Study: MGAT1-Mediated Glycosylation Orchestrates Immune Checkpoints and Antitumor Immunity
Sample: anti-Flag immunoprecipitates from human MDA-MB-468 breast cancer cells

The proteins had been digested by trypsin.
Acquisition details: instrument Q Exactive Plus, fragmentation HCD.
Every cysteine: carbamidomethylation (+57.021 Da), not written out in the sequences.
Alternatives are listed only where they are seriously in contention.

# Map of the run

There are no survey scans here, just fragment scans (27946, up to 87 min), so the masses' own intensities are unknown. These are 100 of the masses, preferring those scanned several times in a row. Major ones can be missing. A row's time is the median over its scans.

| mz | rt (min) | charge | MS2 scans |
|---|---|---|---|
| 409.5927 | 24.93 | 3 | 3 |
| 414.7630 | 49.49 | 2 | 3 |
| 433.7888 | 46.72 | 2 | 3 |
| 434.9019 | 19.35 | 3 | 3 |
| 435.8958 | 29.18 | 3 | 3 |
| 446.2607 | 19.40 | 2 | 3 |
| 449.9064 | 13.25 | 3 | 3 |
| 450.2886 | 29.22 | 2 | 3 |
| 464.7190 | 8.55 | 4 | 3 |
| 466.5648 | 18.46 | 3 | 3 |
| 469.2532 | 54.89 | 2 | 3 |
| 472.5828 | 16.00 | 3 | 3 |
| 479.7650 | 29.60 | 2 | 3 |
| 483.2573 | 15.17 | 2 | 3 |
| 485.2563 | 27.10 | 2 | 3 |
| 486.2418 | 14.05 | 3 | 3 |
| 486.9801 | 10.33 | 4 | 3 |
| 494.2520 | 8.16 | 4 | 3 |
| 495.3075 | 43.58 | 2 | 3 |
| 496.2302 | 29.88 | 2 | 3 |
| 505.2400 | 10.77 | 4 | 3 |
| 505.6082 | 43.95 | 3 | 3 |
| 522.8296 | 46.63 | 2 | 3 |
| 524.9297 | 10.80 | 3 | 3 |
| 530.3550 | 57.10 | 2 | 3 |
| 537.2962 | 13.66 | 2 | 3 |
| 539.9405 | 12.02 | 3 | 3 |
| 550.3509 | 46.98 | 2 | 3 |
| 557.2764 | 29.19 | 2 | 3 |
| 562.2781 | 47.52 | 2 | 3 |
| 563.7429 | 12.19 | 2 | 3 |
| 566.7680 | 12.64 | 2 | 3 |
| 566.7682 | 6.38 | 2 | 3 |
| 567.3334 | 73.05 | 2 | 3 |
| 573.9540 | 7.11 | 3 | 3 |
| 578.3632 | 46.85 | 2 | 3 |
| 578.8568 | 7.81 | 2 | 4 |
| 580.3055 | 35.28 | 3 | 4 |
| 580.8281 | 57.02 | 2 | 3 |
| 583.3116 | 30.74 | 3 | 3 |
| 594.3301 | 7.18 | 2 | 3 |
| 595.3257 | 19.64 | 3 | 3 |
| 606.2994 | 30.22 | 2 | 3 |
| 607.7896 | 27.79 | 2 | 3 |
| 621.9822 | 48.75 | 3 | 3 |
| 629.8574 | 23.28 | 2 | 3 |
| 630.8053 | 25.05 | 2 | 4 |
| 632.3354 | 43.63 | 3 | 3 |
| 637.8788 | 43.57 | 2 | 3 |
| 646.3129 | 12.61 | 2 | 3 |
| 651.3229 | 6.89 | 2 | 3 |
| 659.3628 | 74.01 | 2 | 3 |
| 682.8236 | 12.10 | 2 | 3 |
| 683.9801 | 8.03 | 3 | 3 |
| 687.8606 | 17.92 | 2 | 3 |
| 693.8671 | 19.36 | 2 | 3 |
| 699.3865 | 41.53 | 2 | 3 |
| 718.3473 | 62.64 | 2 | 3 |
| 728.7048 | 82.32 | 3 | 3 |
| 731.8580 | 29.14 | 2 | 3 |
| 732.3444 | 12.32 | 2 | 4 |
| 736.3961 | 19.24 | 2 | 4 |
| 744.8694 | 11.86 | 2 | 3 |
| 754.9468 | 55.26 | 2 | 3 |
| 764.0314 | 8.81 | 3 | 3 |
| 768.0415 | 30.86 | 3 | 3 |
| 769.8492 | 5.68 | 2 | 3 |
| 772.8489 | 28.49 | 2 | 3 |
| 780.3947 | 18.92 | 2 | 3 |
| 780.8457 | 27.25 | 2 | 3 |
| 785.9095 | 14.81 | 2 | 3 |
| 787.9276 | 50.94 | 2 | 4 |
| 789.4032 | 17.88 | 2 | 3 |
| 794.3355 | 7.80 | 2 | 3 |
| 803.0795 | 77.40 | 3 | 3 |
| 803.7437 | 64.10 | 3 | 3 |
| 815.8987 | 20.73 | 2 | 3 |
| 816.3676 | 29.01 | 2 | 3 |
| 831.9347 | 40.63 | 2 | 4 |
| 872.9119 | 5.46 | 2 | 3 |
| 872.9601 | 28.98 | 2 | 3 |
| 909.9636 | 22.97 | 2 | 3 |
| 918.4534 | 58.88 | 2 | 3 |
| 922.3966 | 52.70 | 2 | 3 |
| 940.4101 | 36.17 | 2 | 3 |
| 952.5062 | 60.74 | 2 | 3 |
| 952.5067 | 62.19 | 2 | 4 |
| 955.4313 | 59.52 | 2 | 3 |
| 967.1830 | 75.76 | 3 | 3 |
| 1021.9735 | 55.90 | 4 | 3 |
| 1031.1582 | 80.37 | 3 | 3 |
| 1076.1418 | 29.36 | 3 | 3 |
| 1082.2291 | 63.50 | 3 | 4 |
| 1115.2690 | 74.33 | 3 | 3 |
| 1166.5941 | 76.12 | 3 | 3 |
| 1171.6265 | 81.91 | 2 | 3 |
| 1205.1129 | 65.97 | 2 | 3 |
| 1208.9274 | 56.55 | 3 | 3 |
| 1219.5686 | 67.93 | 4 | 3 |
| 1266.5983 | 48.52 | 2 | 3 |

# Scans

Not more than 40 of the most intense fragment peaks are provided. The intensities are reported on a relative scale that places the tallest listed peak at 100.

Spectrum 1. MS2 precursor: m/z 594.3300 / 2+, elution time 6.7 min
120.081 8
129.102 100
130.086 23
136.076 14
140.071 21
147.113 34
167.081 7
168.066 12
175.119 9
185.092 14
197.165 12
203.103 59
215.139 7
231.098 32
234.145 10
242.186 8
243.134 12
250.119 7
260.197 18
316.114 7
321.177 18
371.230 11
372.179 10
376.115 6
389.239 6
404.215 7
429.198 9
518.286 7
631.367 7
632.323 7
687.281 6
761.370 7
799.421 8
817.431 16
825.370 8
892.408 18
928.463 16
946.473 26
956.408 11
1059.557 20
Fragment ions: {"y_1-H2O": 129.102, "y_1-NH3": 130.086, "y_1": 147.113, "b_2": 242.186, "y_2": 260.197, "internal-EGE": 316.114, "b_3": 371.230, "internal-ELE": 372.179, "y_3": 389.239, "internal-LEGE": 429.198, "y_4": 518.286, "y_5": 631.367, "b_7": 799.421, "y_7": 817.431, "b_8": 928.463, "y_8": 946.473, "y_9": 1059.557}
Putative peptide: KLEGELEELK (0.99)
Source protein: Myosin-14 (MYH14, Q7Z406)

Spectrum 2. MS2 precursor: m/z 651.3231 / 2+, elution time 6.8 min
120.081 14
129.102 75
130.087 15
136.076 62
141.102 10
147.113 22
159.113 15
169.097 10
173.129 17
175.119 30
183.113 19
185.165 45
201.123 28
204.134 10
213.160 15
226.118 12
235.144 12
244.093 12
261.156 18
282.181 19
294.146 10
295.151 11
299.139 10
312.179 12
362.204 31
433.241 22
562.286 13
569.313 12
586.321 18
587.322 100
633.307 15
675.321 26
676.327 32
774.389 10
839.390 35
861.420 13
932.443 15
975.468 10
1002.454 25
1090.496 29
Fragment ions: {"y_1-H2O": 129.102, "y_1-NH3": 130.087, "immonium Y": 136.076, "y_1": 147.113, "a_2": 173.129, "b_2-H2O": 183.113, "b_2": 201.123, "y_2": 204.134, "internal-NE": 244.093, "y_3": 261.156, "b_3-H2O": 282.181, "y_4": 362.204, "y_5": 433.241, "y_6": 562.286, "y_7": 676.327, "y_8": 839.390, "y_9": 1002.454}
Putative peptide: ISVYYNEATGGK (0.99)
Source protein: Tubulin beta chain (TUBB, P07437)

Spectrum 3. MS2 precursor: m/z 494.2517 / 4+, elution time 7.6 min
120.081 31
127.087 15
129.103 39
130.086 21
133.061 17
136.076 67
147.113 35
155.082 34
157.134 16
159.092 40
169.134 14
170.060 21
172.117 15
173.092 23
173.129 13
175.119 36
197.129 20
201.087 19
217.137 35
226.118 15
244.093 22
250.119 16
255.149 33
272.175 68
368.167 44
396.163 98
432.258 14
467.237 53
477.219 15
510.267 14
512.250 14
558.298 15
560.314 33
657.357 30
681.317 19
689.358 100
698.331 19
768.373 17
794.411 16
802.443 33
Fragment ions: {"y_1-H2O": 129.103, "y_1-NH3": 130.086, "immonium Y": 136.076, "y_1": 147.113, "b_2": 244.093, "y_10²⁺": 558.298, "y_5": 560.314, "y_6": 657.357, "y_7": 794.411}
Putative peptide: DQNYPGAIAIHHPNVAEK (0.90)
Source protein: Protease 1 (P15636, Achromobacter lyticus), a common contaminant

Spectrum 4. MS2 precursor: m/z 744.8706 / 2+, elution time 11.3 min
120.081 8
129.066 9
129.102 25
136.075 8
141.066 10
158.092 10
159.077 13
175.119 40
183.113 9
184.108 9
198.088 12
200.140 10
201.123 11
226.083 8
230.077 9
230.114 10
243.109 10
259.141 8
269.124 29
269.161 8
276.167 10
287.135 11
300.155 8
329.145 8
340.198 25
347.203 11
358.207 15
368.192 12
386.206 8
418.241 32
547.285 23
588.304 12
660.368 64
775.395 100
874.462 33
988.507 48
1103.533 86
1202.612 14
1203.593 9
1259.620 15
Fragment ions: {"b_2": 129.066, "internal-GT-H2O": 141.066, "y_1-NH3": 158.092, "internal-GT": 159.077, "y_1": 175.119, "internal-DN": 230.077, "b_3": 230.114, "y_2-NH3": 259.141, "b_4-H2O": 269.124, "y_2": 276.167, "b_4": 287.135, "internal-VDN": 329.145, "y_3": 347.203, "a_5": 358.207, "b_5-H2O": 368.192, "b_5": 386.206, "y_4": 418.241, "y_5": 547.285, "y_6": 660.368, "y_7": 775.395, "y_8": 874.462, "y_9": 988.507, "y_10": 1103.533, "y_11": 1202.612, "y_12": 1259.620}
Putative peptide: AGTGVDNVDLEAATR (0.99)
Source protein: D-3-phosphoglycerate dehydrogenase (PHGDH, O43175)

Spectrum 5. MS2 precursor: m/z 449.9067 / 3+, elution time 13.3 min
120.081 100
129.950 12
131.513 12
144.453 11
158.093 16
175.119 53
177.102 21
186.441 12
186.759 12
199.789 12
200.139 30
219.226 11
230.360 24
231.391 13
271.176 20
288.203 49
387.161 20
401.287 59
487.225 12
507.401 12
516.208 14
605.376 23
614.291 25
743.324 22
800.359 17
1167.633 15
Fragment ions: {"immonium F": 120.081, "y_1-NH3": 158.093, "y_1": 175.119, "a_2": 200.139, "y_2-NH3": 271.176, "y_2": 288.203, "internal-RDD": 387.161, "y_3": 401.287, "internal-RDDE": 516.208, "y_5": 605.376, "b_5": 614.291, "b_6": 743.324, "b_7": 800.359}
Putative peptide: NIRDDEGFIIR (0.99)
Source protein: Unconventional myosin-VI (MYO6, Q9UM54)

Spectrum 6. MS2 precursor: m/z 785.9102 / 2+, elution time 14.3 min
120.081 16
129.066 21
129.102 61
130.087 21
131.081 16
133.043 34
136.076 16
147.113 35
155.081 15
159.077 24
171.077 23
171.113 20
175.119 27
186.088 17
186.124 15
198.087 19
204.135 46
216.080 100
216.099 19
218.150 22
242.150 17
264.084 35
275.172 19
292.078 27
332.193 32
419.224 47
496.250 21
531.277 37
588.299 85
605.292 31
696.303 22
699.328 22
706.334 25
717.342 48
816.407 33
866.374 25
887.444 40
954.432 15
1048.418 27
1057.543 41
Fragment ions: {"b_2": 129.066, "y_1-H2O": 129.102, "y_1-NH3": 130.087, "y_1": 147.113, "b_3": 186.088, "internal-GTG-H2O": 198.087, "internal-GTG": 216.099, "y_2": 218.150, "internal-GLA": 242.150, "b_7-H2O": 496.250, "y_5": 531.277, "y_6": 588.299, "y_7-H2O": 699.328, "y_7": 717.342, "y_8": 816.407, "y_9": 887.444, "y_11": 1057.543}
Putative peptide: GAGTGGLGLAVEGPSEAK (0.99)
Source protein: Filamin-A (FLNA, P21333)

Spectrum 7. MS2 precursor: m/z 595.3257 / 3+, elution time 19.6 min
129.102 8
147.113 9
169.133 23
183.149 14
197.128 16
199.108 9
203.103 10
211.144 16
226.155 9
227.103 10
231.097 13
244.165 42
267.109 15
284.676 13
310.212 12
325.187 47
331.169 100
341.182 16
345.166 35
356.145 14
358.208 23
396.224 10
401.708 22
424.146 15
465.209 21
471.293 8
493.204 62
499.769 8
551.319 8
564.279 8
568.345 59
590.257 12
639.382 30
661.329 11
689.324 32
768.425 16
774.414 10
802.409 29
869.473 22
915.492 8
Fragment ions: {"y_1-H2O": 129.102, "y_1": 147.113, "internal-PV-CO": 169.133, "internal-PL-CO": 183.149, "internal-PV": 197.128, "a_2": 199.108, "internal-TE-CO": 203.103, "internal-PL": 211.144, "y_2-H2O": 226.155, "b_2": 227.103, "internal-TE": 231.097, "y_2": 244.165, "internal-EH": 267.109, "y_5²⁺": 284.676, "internal-PVL": 310.212, "internal-PLN": 325.187, "y_3-NH3": 341.182, "b_6²⁺": 345.166, "b_3": 356.145, "y_3": 358.208, "internal-APLN": 396.224, "b_7²⁺": 401.708, "a_4": 465.209, "y_4": 471.293, "b_4": 493.204, "b_9-H2O²⁺": 499.769, "y_5-NH3": 551.319, "y_5": 568.345, "b_5": 590.257, "y_6": 639.382, "a_6": 661.329, "b_6": 689.324, "y_7": 768.425, "a_7": 774.414, "b_7": 802.409, "y_8": 869.473, "b_8": 915.492}
Putative peptide: PEEHPVLLTEAPLNPK (0.99)
Source protein: Actin, cytoplasmic 1 (ACTB, P60709) (or a close relative)

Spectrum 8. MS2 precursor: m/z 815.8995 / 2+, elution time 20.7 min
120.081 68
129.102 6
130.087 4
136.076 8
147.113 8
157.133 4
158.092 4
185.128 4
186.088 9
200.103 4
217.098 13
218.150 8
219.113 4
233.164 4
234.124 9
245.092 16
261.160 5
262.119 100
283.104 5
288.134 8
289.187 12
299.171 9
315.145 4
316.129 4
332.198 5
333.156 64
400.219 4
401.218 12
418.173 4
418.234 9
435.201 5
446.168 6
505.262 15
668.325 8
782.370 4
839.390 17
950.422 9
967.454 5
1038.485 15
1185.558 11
Fragment ions: {"immonium F": 120.081, "y_1-H2O": 129.102, "y_1-NH3": 130.087, "immonium Y": 136.076, "y_1": 147.113, "internal-AL-CO": 157.133, "internal-NA-CO": 158.092, "internal-AL": 185.128, "internal-NA": 186.088, "internal-AQ": 200.103, "y_2": 218.150, "internal-FA": 219.113, "internal-LF-CO": 233.164, "a_2": 234.124, "b_2-NH3": 245.092, "internal-LF": 261.160, "b_2": 262.119, "y_3": 289.187, "internal-NAL": 299.171, "b_3-H2O": 315.145, "b_3-NH3": 316.129, "internal-ALF": 332.198, "b_3": 333.156, "y_4-H2O": 400.219, "y_4": 418.234, "y_5": 505.262, "y_6": 668.325, "y_7": 782.370, "y_8": 839.390, "y_9-NH3": 950.422, "y_9": 967.454, "y_10": 1038.485, "y_11": 1185.558}
Putative peptide: FNALFAQGNYSEAAK (0.99)
Source protein: Clathrin heavy chain 1 (CLTC, Q00610)

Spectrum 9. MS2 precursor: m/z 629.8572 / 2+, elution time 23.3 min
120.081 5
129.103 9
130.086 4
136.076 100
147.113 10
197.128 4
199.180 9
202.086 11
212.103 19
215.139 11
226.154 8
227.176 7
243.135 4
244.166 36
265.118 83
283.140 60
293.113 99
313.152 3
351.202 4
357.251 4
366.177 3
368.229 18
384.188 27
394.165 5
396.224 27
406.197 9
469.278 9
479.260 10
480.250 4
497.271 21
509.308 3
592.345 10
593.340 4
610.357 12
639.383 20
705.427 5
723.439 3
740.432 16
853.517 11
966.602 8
Fragment ions: {"y_1-H2O": 129.103, "y_1-NH3": 130.086, "immonium Y": 136.076, "y_1": 147.113, "internal-LT-H2O": 197.128, "internal-IL-CO": 199.180, "internal-PN": 212.103, "internal-LT": 215.139, "y_2-H2O": 226.154, "internal-IL": 227.176, "internal-EI": 243.135, "y_2": 244.166, "a_2": 265.118, "internal-PNA": 283.140, "b_2": 293.113, "internal-TPN": 313.152, "y_3": 357.251, "internal-TPNA": 384.188, "internal-PNAI": 396.224, "b_3": 406.197, "y_6": 639.383, "y_7": 740.432, "y_8": 853.517, "y_9": 966.602}
Putative peptide: YEILTPNAIPK (0.99)
Source protein: Myosin-10 (MYH10, P35580) (or a close relative)

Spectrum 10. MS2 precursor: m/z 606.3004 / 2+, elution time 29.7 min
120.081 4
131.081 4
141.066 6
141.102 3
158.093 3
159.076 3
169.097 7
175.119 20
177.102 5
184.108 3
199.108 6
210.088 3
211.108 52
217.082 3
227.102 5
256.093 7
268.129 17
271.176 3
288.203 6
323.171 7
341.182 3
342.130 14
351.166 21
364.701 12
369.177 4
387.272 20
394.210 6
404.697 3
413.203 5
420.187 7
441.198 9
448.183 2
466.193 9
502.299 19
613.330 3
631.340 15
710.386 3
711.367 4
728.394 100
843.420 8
Fragment ions: {"internal-GT-CO": 131.081, "internal-GT-H2O": 141.066, "y_1-NH3": 158.093, "internal-GT": 159.076, "y_1": 175.119, "internal-PE-CO": 199.108, "b_2": 211.108, "internal-TD": 217.082, "internal-PE": 227.102, "internal-N[Ammonia-loss]GT": 256.093, "b_3": 268.129, "y_2-NH3": 271.176, "y_2": 288.203, "a_4": 341.182, "internal-DPE": 342.130, "b_4-H2O": 351.166, "y_6²⁺": 364.701, "b_4": 369.177, "y_3": 387.272, "internal-PEDV": 441.198, "b_5-H2O": 466.193, "y_4": 502.299, "y_5-H2O": 613.330, "y_5": 631.340, "y_6-H2O": 710.386, "y_6-NH3": 711.367, "y_6": 728.394, "y_7": 843.420}
Putative peptide: LN[Ammonia-loss]GTDPEDVIR (0.75)
Source protein: Myosin regulatory light chain 12B (MYL12B, O14950) (or a close relative), if the peptide is right

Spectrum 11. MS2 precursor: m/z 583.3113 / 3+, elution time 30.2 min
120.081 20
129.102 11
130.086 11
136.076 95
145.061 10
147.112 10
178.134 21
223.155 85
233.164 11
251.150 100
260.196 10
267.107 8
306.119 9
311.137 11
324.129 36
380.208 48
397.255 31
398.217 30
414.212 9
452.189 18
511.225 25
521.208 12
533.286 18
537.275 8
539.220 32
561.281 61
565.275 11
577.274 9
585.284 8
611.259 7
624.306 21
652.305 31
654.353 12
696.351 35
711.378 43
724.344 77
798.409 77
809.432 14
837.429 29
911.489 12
Fragment ions: {"immonium F": 120.081, "y_1-H2O": 129.102, "y_1-NH3": 130.086, "immonium Y": 136.076, "internal-SG": 145.061, "y_1": 147.112, "a_2": 223.155, "b_2": 251.150, "y_2": 260.196, "internal-EH": 267.107, "internal-GEH-H2O": 306.119, "internal-FY": 311.137, "internal-GEH": 324.129, "b_3-H2O": 380.208, "y_3": 397.255, "b_3": 398.217, "a_4": 533.286, "b_4": 561.281, "y_6": 654.353, "a_5": 696.351, "y_7": 711.378, "b_5": 724.344, "y_8": 798.409, "a_6": 809.432, "b_6": 837.429, "y_9": 911.489}
Putative peptide: HIFYYLLSGAGEHLK (0.99)
Source protein: Myosin-9 (MYH9, P35579)

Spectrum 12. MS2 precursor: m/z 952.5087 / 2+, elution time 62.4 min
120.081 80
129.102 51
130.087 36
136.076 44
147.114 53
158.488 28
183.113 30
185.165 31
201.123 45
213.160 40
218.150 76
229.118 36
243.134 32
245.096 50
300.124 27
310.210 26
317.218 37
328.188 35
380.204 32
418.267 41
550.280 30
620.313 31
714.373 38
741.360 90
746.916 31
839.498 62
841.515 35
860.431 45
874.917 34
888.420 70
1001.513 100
Fragment ions: {"immonium F": 120.081, "y_1-H2O": 129.102, "y_1-NH3": 130.087, "y_1": 147.114, "a_2": 185.165, "y_2-NH3": 201.123, "b_2": 213.160, "y_2": 218.150, "internal-LD": 229.118, "internal-PM[Oxidation]": 245.096, "y_3": 317.218, "b_3": 328.188, "y_4": 418.267, "b_6": 741.360, "y_8-CH4SO": 839.498, "a_7": 860.431, "b_7": 888.420, "b_8": 1001.513}
Putative peptide: VLDFEHFLPM[Oxidation]LQTVAK (0.99)
Source protein: Myosin light polypeptide 6 (MYL6, P60660)

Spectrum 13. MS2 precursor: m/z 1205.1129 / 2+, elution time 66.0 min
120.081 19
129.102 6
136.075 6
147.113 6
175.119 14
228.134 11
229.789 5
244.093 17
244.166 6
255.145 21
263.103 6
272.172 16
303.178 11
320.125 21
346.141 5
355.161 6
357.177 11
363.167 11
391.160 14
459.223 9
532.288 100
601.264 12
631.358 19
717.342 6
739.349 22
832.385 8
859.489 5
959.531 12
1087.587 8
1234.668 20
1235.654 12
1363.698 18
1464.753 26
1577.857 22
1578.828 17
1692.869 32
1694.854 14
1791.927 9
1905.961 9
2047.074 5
Fragment ions: {"immonium F": 120.081, "immonium Y": 136.075, "y_1": 175.119, "internal-LN": 228.134, "internal-DGA": 244.093, "y_2-NH3": 255.145, "b_2": 263.103, "y_2": 272.172, "b_3": 320.125, "internal-DGAL": 357.177, "a_4": 363.167, "b_4": 391.160, "y_4": 532.288, "b_6-NH3": 601.264, "y_5": 631.358, "b_8": 832.385, "y_8": 959.531, "y_9": 1087.587, "y_10": 1234.668, "y_11": 1363.698, "y_12": 1464.753, "y_13": 1577.857, "y_14": 1692.869, "y_15": 1791.927, "y_16": 1905.961}
Putative peptide: FDGALNVDLTEFQTNLVPYPR (0.99)
Source protein: Tubulin alpha-1C chain (TUBA1C, Q9BQE3) (or a close relative)

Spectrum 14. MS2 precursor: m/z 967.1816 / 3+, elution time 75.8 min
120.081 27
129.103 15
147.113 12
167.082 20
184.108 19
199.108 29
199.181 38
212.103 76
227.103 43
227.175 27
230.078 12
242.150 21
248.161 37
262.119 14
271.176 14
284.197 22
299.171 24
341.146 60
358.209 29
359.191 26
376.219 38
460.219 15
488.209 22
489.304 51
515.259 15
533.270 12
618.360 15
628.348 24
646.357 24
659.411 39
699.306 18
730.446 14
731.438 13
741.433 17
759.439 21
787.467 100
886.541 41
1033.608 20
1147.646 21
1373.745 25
Fragment ions: {"immonium F": 120.081, "y_1-H2O": 129.103, "y_1": 147.113, "internal-PN-CO": 184.108, "internal-PE-CO": 199.108, "a_2": 199.181, "internal-PN": 212.103, "internal-PE": 227.103, "b_2": 227.175, "internal-DN": 230.078, "internal-IQ": 242.150, "y_2": 248.161, "internal-NF": 262.119, "b_3": 284.197, "internal-GAGI": 299.171, "internal-NPE": 341.146, "y_3-H2O": 358.209, "y_3-NH3": 359.191, "y_3": 376.219, "y_4": 489.304, "a_7": 618.360, "b_7-H2O": 628.348, "b_7": 646.357, "y_6": 659.411, "internal-PNPENF": 699.306, "y_7": 730.446, "b_8-H2O": 741.433, "b_8": 759.439, "y_8": 787.467, "y_9": 886.541, "y_10": 1033.608, "y_11": 1147.646, "y_13": 1373.745}
Putative peptide: LLGFGSALLDNVDPNPENFVGAGIIQTK (0.99)
Source protein: AP-2 complex subunit alpha-1 (AP2A1, O95782)

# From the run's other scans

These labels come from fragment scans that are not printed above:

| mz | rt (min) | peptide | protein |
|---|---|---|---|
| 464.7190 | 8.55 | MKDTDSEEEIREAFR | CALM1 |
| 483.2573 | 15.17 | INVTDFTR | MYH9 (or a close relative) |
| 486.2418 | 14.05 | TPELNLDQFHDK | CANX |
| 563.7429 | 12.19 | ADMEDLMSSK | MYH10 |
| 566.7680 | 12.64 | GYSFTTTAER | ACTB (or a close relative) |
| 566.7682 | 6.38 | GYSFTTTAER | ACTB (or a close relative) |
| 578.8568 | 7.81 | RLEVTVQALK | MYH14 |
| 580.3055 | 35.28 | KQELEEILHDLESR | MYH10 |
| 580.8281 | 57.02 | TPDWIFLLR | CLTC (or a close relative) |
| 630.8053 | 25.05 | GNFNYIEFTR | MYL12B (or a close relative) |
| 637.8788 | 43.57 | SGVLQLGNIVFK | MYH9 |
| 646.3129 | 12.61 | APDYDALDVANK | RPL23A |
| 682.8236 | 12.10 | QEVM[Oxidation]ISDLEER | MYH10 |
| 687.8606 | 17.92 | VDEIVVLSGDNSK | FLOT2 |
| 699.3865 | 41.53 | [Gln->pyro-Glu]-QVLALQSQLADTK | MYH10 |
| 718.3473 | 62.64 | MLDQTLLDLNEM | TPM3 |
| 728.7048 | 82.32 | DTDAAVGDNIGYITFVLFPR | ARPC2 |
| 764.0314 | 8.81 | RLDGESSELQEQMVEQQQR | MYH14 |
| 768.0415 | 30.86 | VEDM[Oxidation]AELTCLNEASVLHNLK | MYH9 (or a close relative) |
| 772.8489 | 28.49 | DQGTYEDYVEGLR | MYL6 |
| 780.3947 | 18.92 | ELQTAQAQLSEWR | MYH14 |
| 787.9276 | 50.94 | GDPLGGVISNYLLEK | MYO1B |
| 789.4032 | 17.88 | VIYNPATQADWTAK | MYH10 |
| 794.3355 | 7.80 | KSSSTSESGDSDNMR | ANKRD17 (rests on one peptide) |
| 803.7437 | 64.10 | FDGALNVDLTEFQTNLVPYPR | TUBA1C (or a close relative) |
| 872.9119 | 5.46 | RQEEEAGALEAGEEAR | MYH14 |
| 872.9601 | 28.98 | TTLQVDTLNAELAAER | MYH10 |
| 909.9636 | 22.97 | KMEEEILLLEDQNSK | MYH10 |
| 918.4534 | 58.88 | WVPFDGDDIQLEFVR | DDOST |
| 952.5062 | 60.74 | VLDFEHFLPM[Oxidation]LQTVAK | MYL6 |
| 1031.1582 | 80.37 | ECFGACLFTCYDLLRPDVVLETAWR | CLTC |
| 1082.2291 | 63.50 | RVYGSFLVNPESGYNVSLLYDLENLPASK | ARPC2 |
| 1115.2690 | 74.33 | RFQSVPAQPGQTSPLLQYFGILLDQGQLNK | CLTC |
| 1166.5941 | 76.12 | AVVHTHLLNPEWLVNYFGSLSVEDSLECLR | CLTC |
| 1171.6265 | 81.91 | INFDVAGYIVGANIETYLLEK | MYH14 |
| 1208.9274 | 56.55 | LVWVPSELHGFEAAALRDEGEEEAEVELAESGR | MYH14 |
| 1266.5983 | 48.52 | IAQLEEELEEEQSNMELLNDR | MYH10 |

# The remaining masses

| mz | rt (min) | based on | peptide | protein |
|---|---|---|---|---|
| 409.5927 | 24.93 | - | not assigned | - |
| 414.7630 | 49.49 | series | likely a PEG-type polymer or detergent, in a series with steps of C2H4O | - |
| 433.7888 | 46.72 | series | likely a PEG-type polymer or detergent, in a series with steps of C2H4O | - |
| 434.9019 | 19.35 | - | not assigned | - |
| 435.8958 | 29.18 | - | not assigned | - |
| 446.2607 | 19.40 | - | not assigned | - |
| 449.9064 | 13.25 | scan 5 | NIRDDEGFIIR | MYO6 |
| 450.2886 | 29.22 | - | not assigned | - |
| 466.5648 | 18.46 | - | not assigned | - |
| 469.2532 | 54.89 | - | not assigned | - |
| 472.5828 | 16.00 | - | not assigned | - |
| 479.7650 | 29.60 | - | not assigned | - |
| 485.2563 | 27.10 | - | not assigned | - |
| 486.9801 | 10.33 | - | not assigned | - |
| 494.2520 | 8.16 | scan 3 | DQNYPGAIAIHHPNVAEK | Protease 1 (P15636) of Achromobacter lyticus, a contaminant |
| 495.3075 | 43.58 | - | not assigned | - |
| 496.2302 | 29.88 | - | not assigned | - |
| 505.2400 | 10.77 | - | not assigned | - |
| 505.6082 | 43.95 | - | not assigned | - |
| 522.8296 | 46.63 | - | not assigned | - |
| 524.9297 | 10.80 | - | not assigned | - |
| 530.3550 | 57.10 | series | likely a PEG-type polymer or detergent, in a series with steps of C2H4O | - |
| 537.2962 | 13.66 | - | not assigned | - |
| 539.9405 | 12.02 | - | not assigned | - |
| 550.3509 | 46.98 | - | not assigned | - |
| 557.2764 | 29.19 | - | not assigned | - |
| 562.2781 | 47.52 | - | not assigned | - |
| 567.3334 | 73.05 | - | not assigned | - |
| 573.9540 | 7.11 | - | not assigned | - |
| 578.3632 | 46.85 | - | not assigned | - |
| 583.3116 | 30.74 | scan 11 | HIFYYLLSGAGEHLK | MYH9 |
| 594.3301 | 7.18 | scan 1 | KLEGELEELK | MYH14 |
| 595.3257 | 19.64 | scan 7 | PEEHPVLLTEAPLNPK | ACTB (or a close relative) |
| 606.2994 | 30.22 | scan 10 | LN[Ammonia-loss]GTDPEDVIR (uncertain) | MYL12B (or a close relative), if the peptide is right |
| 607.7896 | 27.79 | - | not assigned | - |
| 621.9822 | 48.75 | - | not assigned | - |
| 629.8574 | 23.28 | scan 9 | YEILTPNAIPK | MYH10 (or a close relative) |
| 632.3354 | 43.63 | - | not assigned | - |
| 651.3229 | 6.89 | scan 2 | ISVYYNEATGGK | TUBB |
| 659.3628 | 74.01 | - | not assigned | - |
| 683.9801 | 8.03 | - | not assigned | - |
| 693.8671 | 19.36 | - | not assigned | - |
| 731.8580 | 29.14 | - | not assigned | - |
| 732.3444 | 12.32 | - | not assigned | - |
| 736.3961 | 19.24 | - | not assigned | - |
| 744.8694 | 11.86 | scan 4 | AGTGVDNVDLEAATR | PHGDH |
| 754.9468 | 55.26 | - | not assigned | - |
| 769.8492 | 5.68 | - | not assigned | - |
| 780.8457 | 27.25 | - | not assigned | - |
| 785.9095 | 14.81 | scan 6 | GAGTGGLGLAVEGPSEAK | FLNA |
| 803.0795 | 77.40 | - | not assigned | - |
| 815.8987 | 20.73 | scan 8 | FNALFAQGNYSEAAK | CLTC |
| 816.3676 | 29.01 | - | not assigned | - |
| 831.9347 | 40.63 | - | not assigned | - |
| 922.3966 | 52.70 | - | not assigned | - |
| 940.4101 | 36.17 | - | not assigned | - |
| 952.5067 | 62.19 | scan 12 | VLDFEHFLPM[Oxidation]LQTVAK | MYL6 |
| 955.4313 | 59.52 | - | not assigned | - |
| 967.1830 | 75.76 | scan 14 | LLGFGSALLDNVDPNPENFVGAGIIQTK | AP2A1 |
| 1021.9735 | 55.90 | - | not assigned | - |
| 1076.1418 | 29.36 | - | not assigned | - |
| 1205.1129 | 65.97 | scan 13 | FDGALNVDLTEFQTNLVPYPR | TUBA1C (or a close relative) |
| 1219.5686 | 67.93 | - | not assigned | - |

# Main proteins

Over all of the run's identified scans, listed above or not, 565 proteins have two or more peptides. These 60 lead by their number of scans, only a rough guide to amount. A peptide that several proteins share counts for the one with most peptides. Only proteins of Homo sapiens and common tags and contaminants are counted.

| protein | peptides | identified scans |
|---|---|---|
| Myosin-9 (MYH9, P35579) | 229 | 3348 |
| Actin, cytoplasmic 1 (ACTB, P60709) | 96 | 1326 |
| Clathrin heavy chain 1 (CLTC, Q00610) | 135 | 564 |
| Myosin-14 (MYH14, Q7Z406) | 98 | 529 |
| Myosin-10 (MYH10, P35580) | 93 | 425 |
| Myosin light polypeptide 6 (MYL6, P60660) | 23 | 328 |
| Myosin regulatory light chain 12B (MYL12B, O14950) | 27 | 287 |
| Unconventional myosin-VI (MYO6, Q9UM54) | 54 | 238 |
| Isoform 3 of Tropomyosin alpha-1 chain (TPM1, P09493-3) (or a close relative) | 35 | 224 |
| Calmodulin-1 (CALM1, P0DP23) | 12 | 164 |
| Unconventional myosin-Ic (MYO1C, O00159) | 55 | 162 |
| Unconventional myosin-Ib (MYO1B, O43795) | 35 | 87 |
| Actin, cytoplasmic 2 (ACTG1, P63261) | 3 | 86 |
| Unconventional myosin-XVIIIa (MYO18A, Q92614) | 46 | 78 |
| Alpha-1,3-mannosyl-glycoprotein 2-beta-N-acetylglucosaminyltransferase (MGAT1, P26572) | 27 | 71 |
| Protein arginine N-methyltransferase 5 (PRMT5, O14744) | 24 | 60 |
| Unconventional myosin-Id (MYO1D, O94832) | 30 | 56 |
| Tubulin beta chain (TUBB, P07437) | 27 | 55 |
| Tubulin alpha-1C chain (TUBA1C, Q9BQE3) (or a close relative) | 15 | 47 |
| Alpha-actinin-4 (ACTN4, O43707) | 29 | 46 |
| Actin-related protein 3 (ACTR3, P61158) | 14 | 43 |
| Neuroblast differentiation-associated protein AHNAK (AHNAK, Q09666) | 36 | 40 |
| Actin-related protein 2 (ACTR2, P61160) | 21 | 40 |
| Protein flightless-1 homolog (FLII, Q13045) | 24 | 38 |
| AP-2 complex subunit alpha-1 (AP2A1, O95782) | 23 | 38 |
| LIM and calponin homology domains-containing protein 1 (LIMCH1, Q9UPQ0) | 28 | 37 |
| F-actin-capping protein subunit beta (CAPZB, P47756) | 13 | 36 |
| Filamin-A (FLNA, P21333) | 25 | 35 |
| F-actin-capping protein subunit alpha-1 (CAPZA1, P52907) | 8 | 35 |
| Tropomodulin-3 (TMOD3, Q9NYL9) | 18 | 34 |
| Cytospin-A (SPECC1L, Q69YQ0) | 21 | 33 |
| Myosin phosphatase Rho-interacting protein (MPRIP, Q6WCQ1) | 21 | 29 |
| Dedicator of cytokinesis protein 7 (DOCK7, Q96N67) | 20 | 29 |
| Isoform 2 of Tropomyosin alpha-3 chain (TPM3, P06753-2) | 9 | 29 |
| Src substrate cortactin (CTTN, Q14247) | 10 | 28 |
| Nucleophosmin (NPM1, P06748) | 8 | 28 |
| DNA-dependent protein kinase catalytic subunit (PRKDC, P78527) | 24 | 27 |
| Heat shock protein HSP 90-beta (HSP90AB1, P08238) | 17 | 27 |
| Fatty acid synthase (FASN, P49327) | 23 | 24 |
| Unconventional myosin-Vb (MYO5B, Q9ULV0) | 21 | 23 |
| Spectrin alpha chain, non-erythrocytic 1 (SPTAN1, Q13813) | 21 | 23 |
| Annexin A2 (ANXA2, P07355) | 13 | 23 |
| AP-2 complex subunit beta (AP2B1, P63010) | 16 | 22 |
| Actin-related protein 2/3 complex subunit 2 (ARPC2, O15144) | 11 | 22 |
| Leucine-rich PPR motif-containing protein, mitochondrial (LRPPRC, P42704) | 18 | 21 |
| 182 kDa tankyrase-1-binding protein (TNKS1BP1, Q9C0C2) | 16 | 21 |
| ATP synthase F(1) complex subunit alpha, mitochondrial (ATP5F1A, P25705) | 12 | 21 |
| Keratin, type II cytoskeletal 1 (KRT1, P04264), a common contaminant | 11 | 21 |
| Gelsolin (GSN, P06396) | 12 | 20 |
| Elongation factor 1-alpha 1 (EEF1A1, P68104) (or a close relative) | 11 | 20 |
| ADP/ATP translocase 2 (SLC25A5, P05141) | 10 | 20 |
| ATP synthase F(1) complex subunit beta, mitochondrial (ATP5F1B, P06576) | 16 | 19 |
| Tropomodulin-1 (TMOD1, P28289) | 10 | 19 |
| Drebrin (DBN1, Q16643) | 7 | 19 |
| Plastin-3 (PLS3, P13797) | 16 | 18 |
| Transitional endoplasmic reticulum ATPase (VCP, P55072) | 14 | 18 |
| Tight junction protein 2 (TJP2, Q9UDY2) | 14 | 18 |
| X-ray repair cross-complementing protein 5 (XRCC5, P13010) | 12 | 18 |
| Serine/threonine-protein kinase 38 (STK38, Q15208) | 10 | 18 |
| POTE ankyrin domain family member J (POTEJ, P0CG39) | 2 | 18 |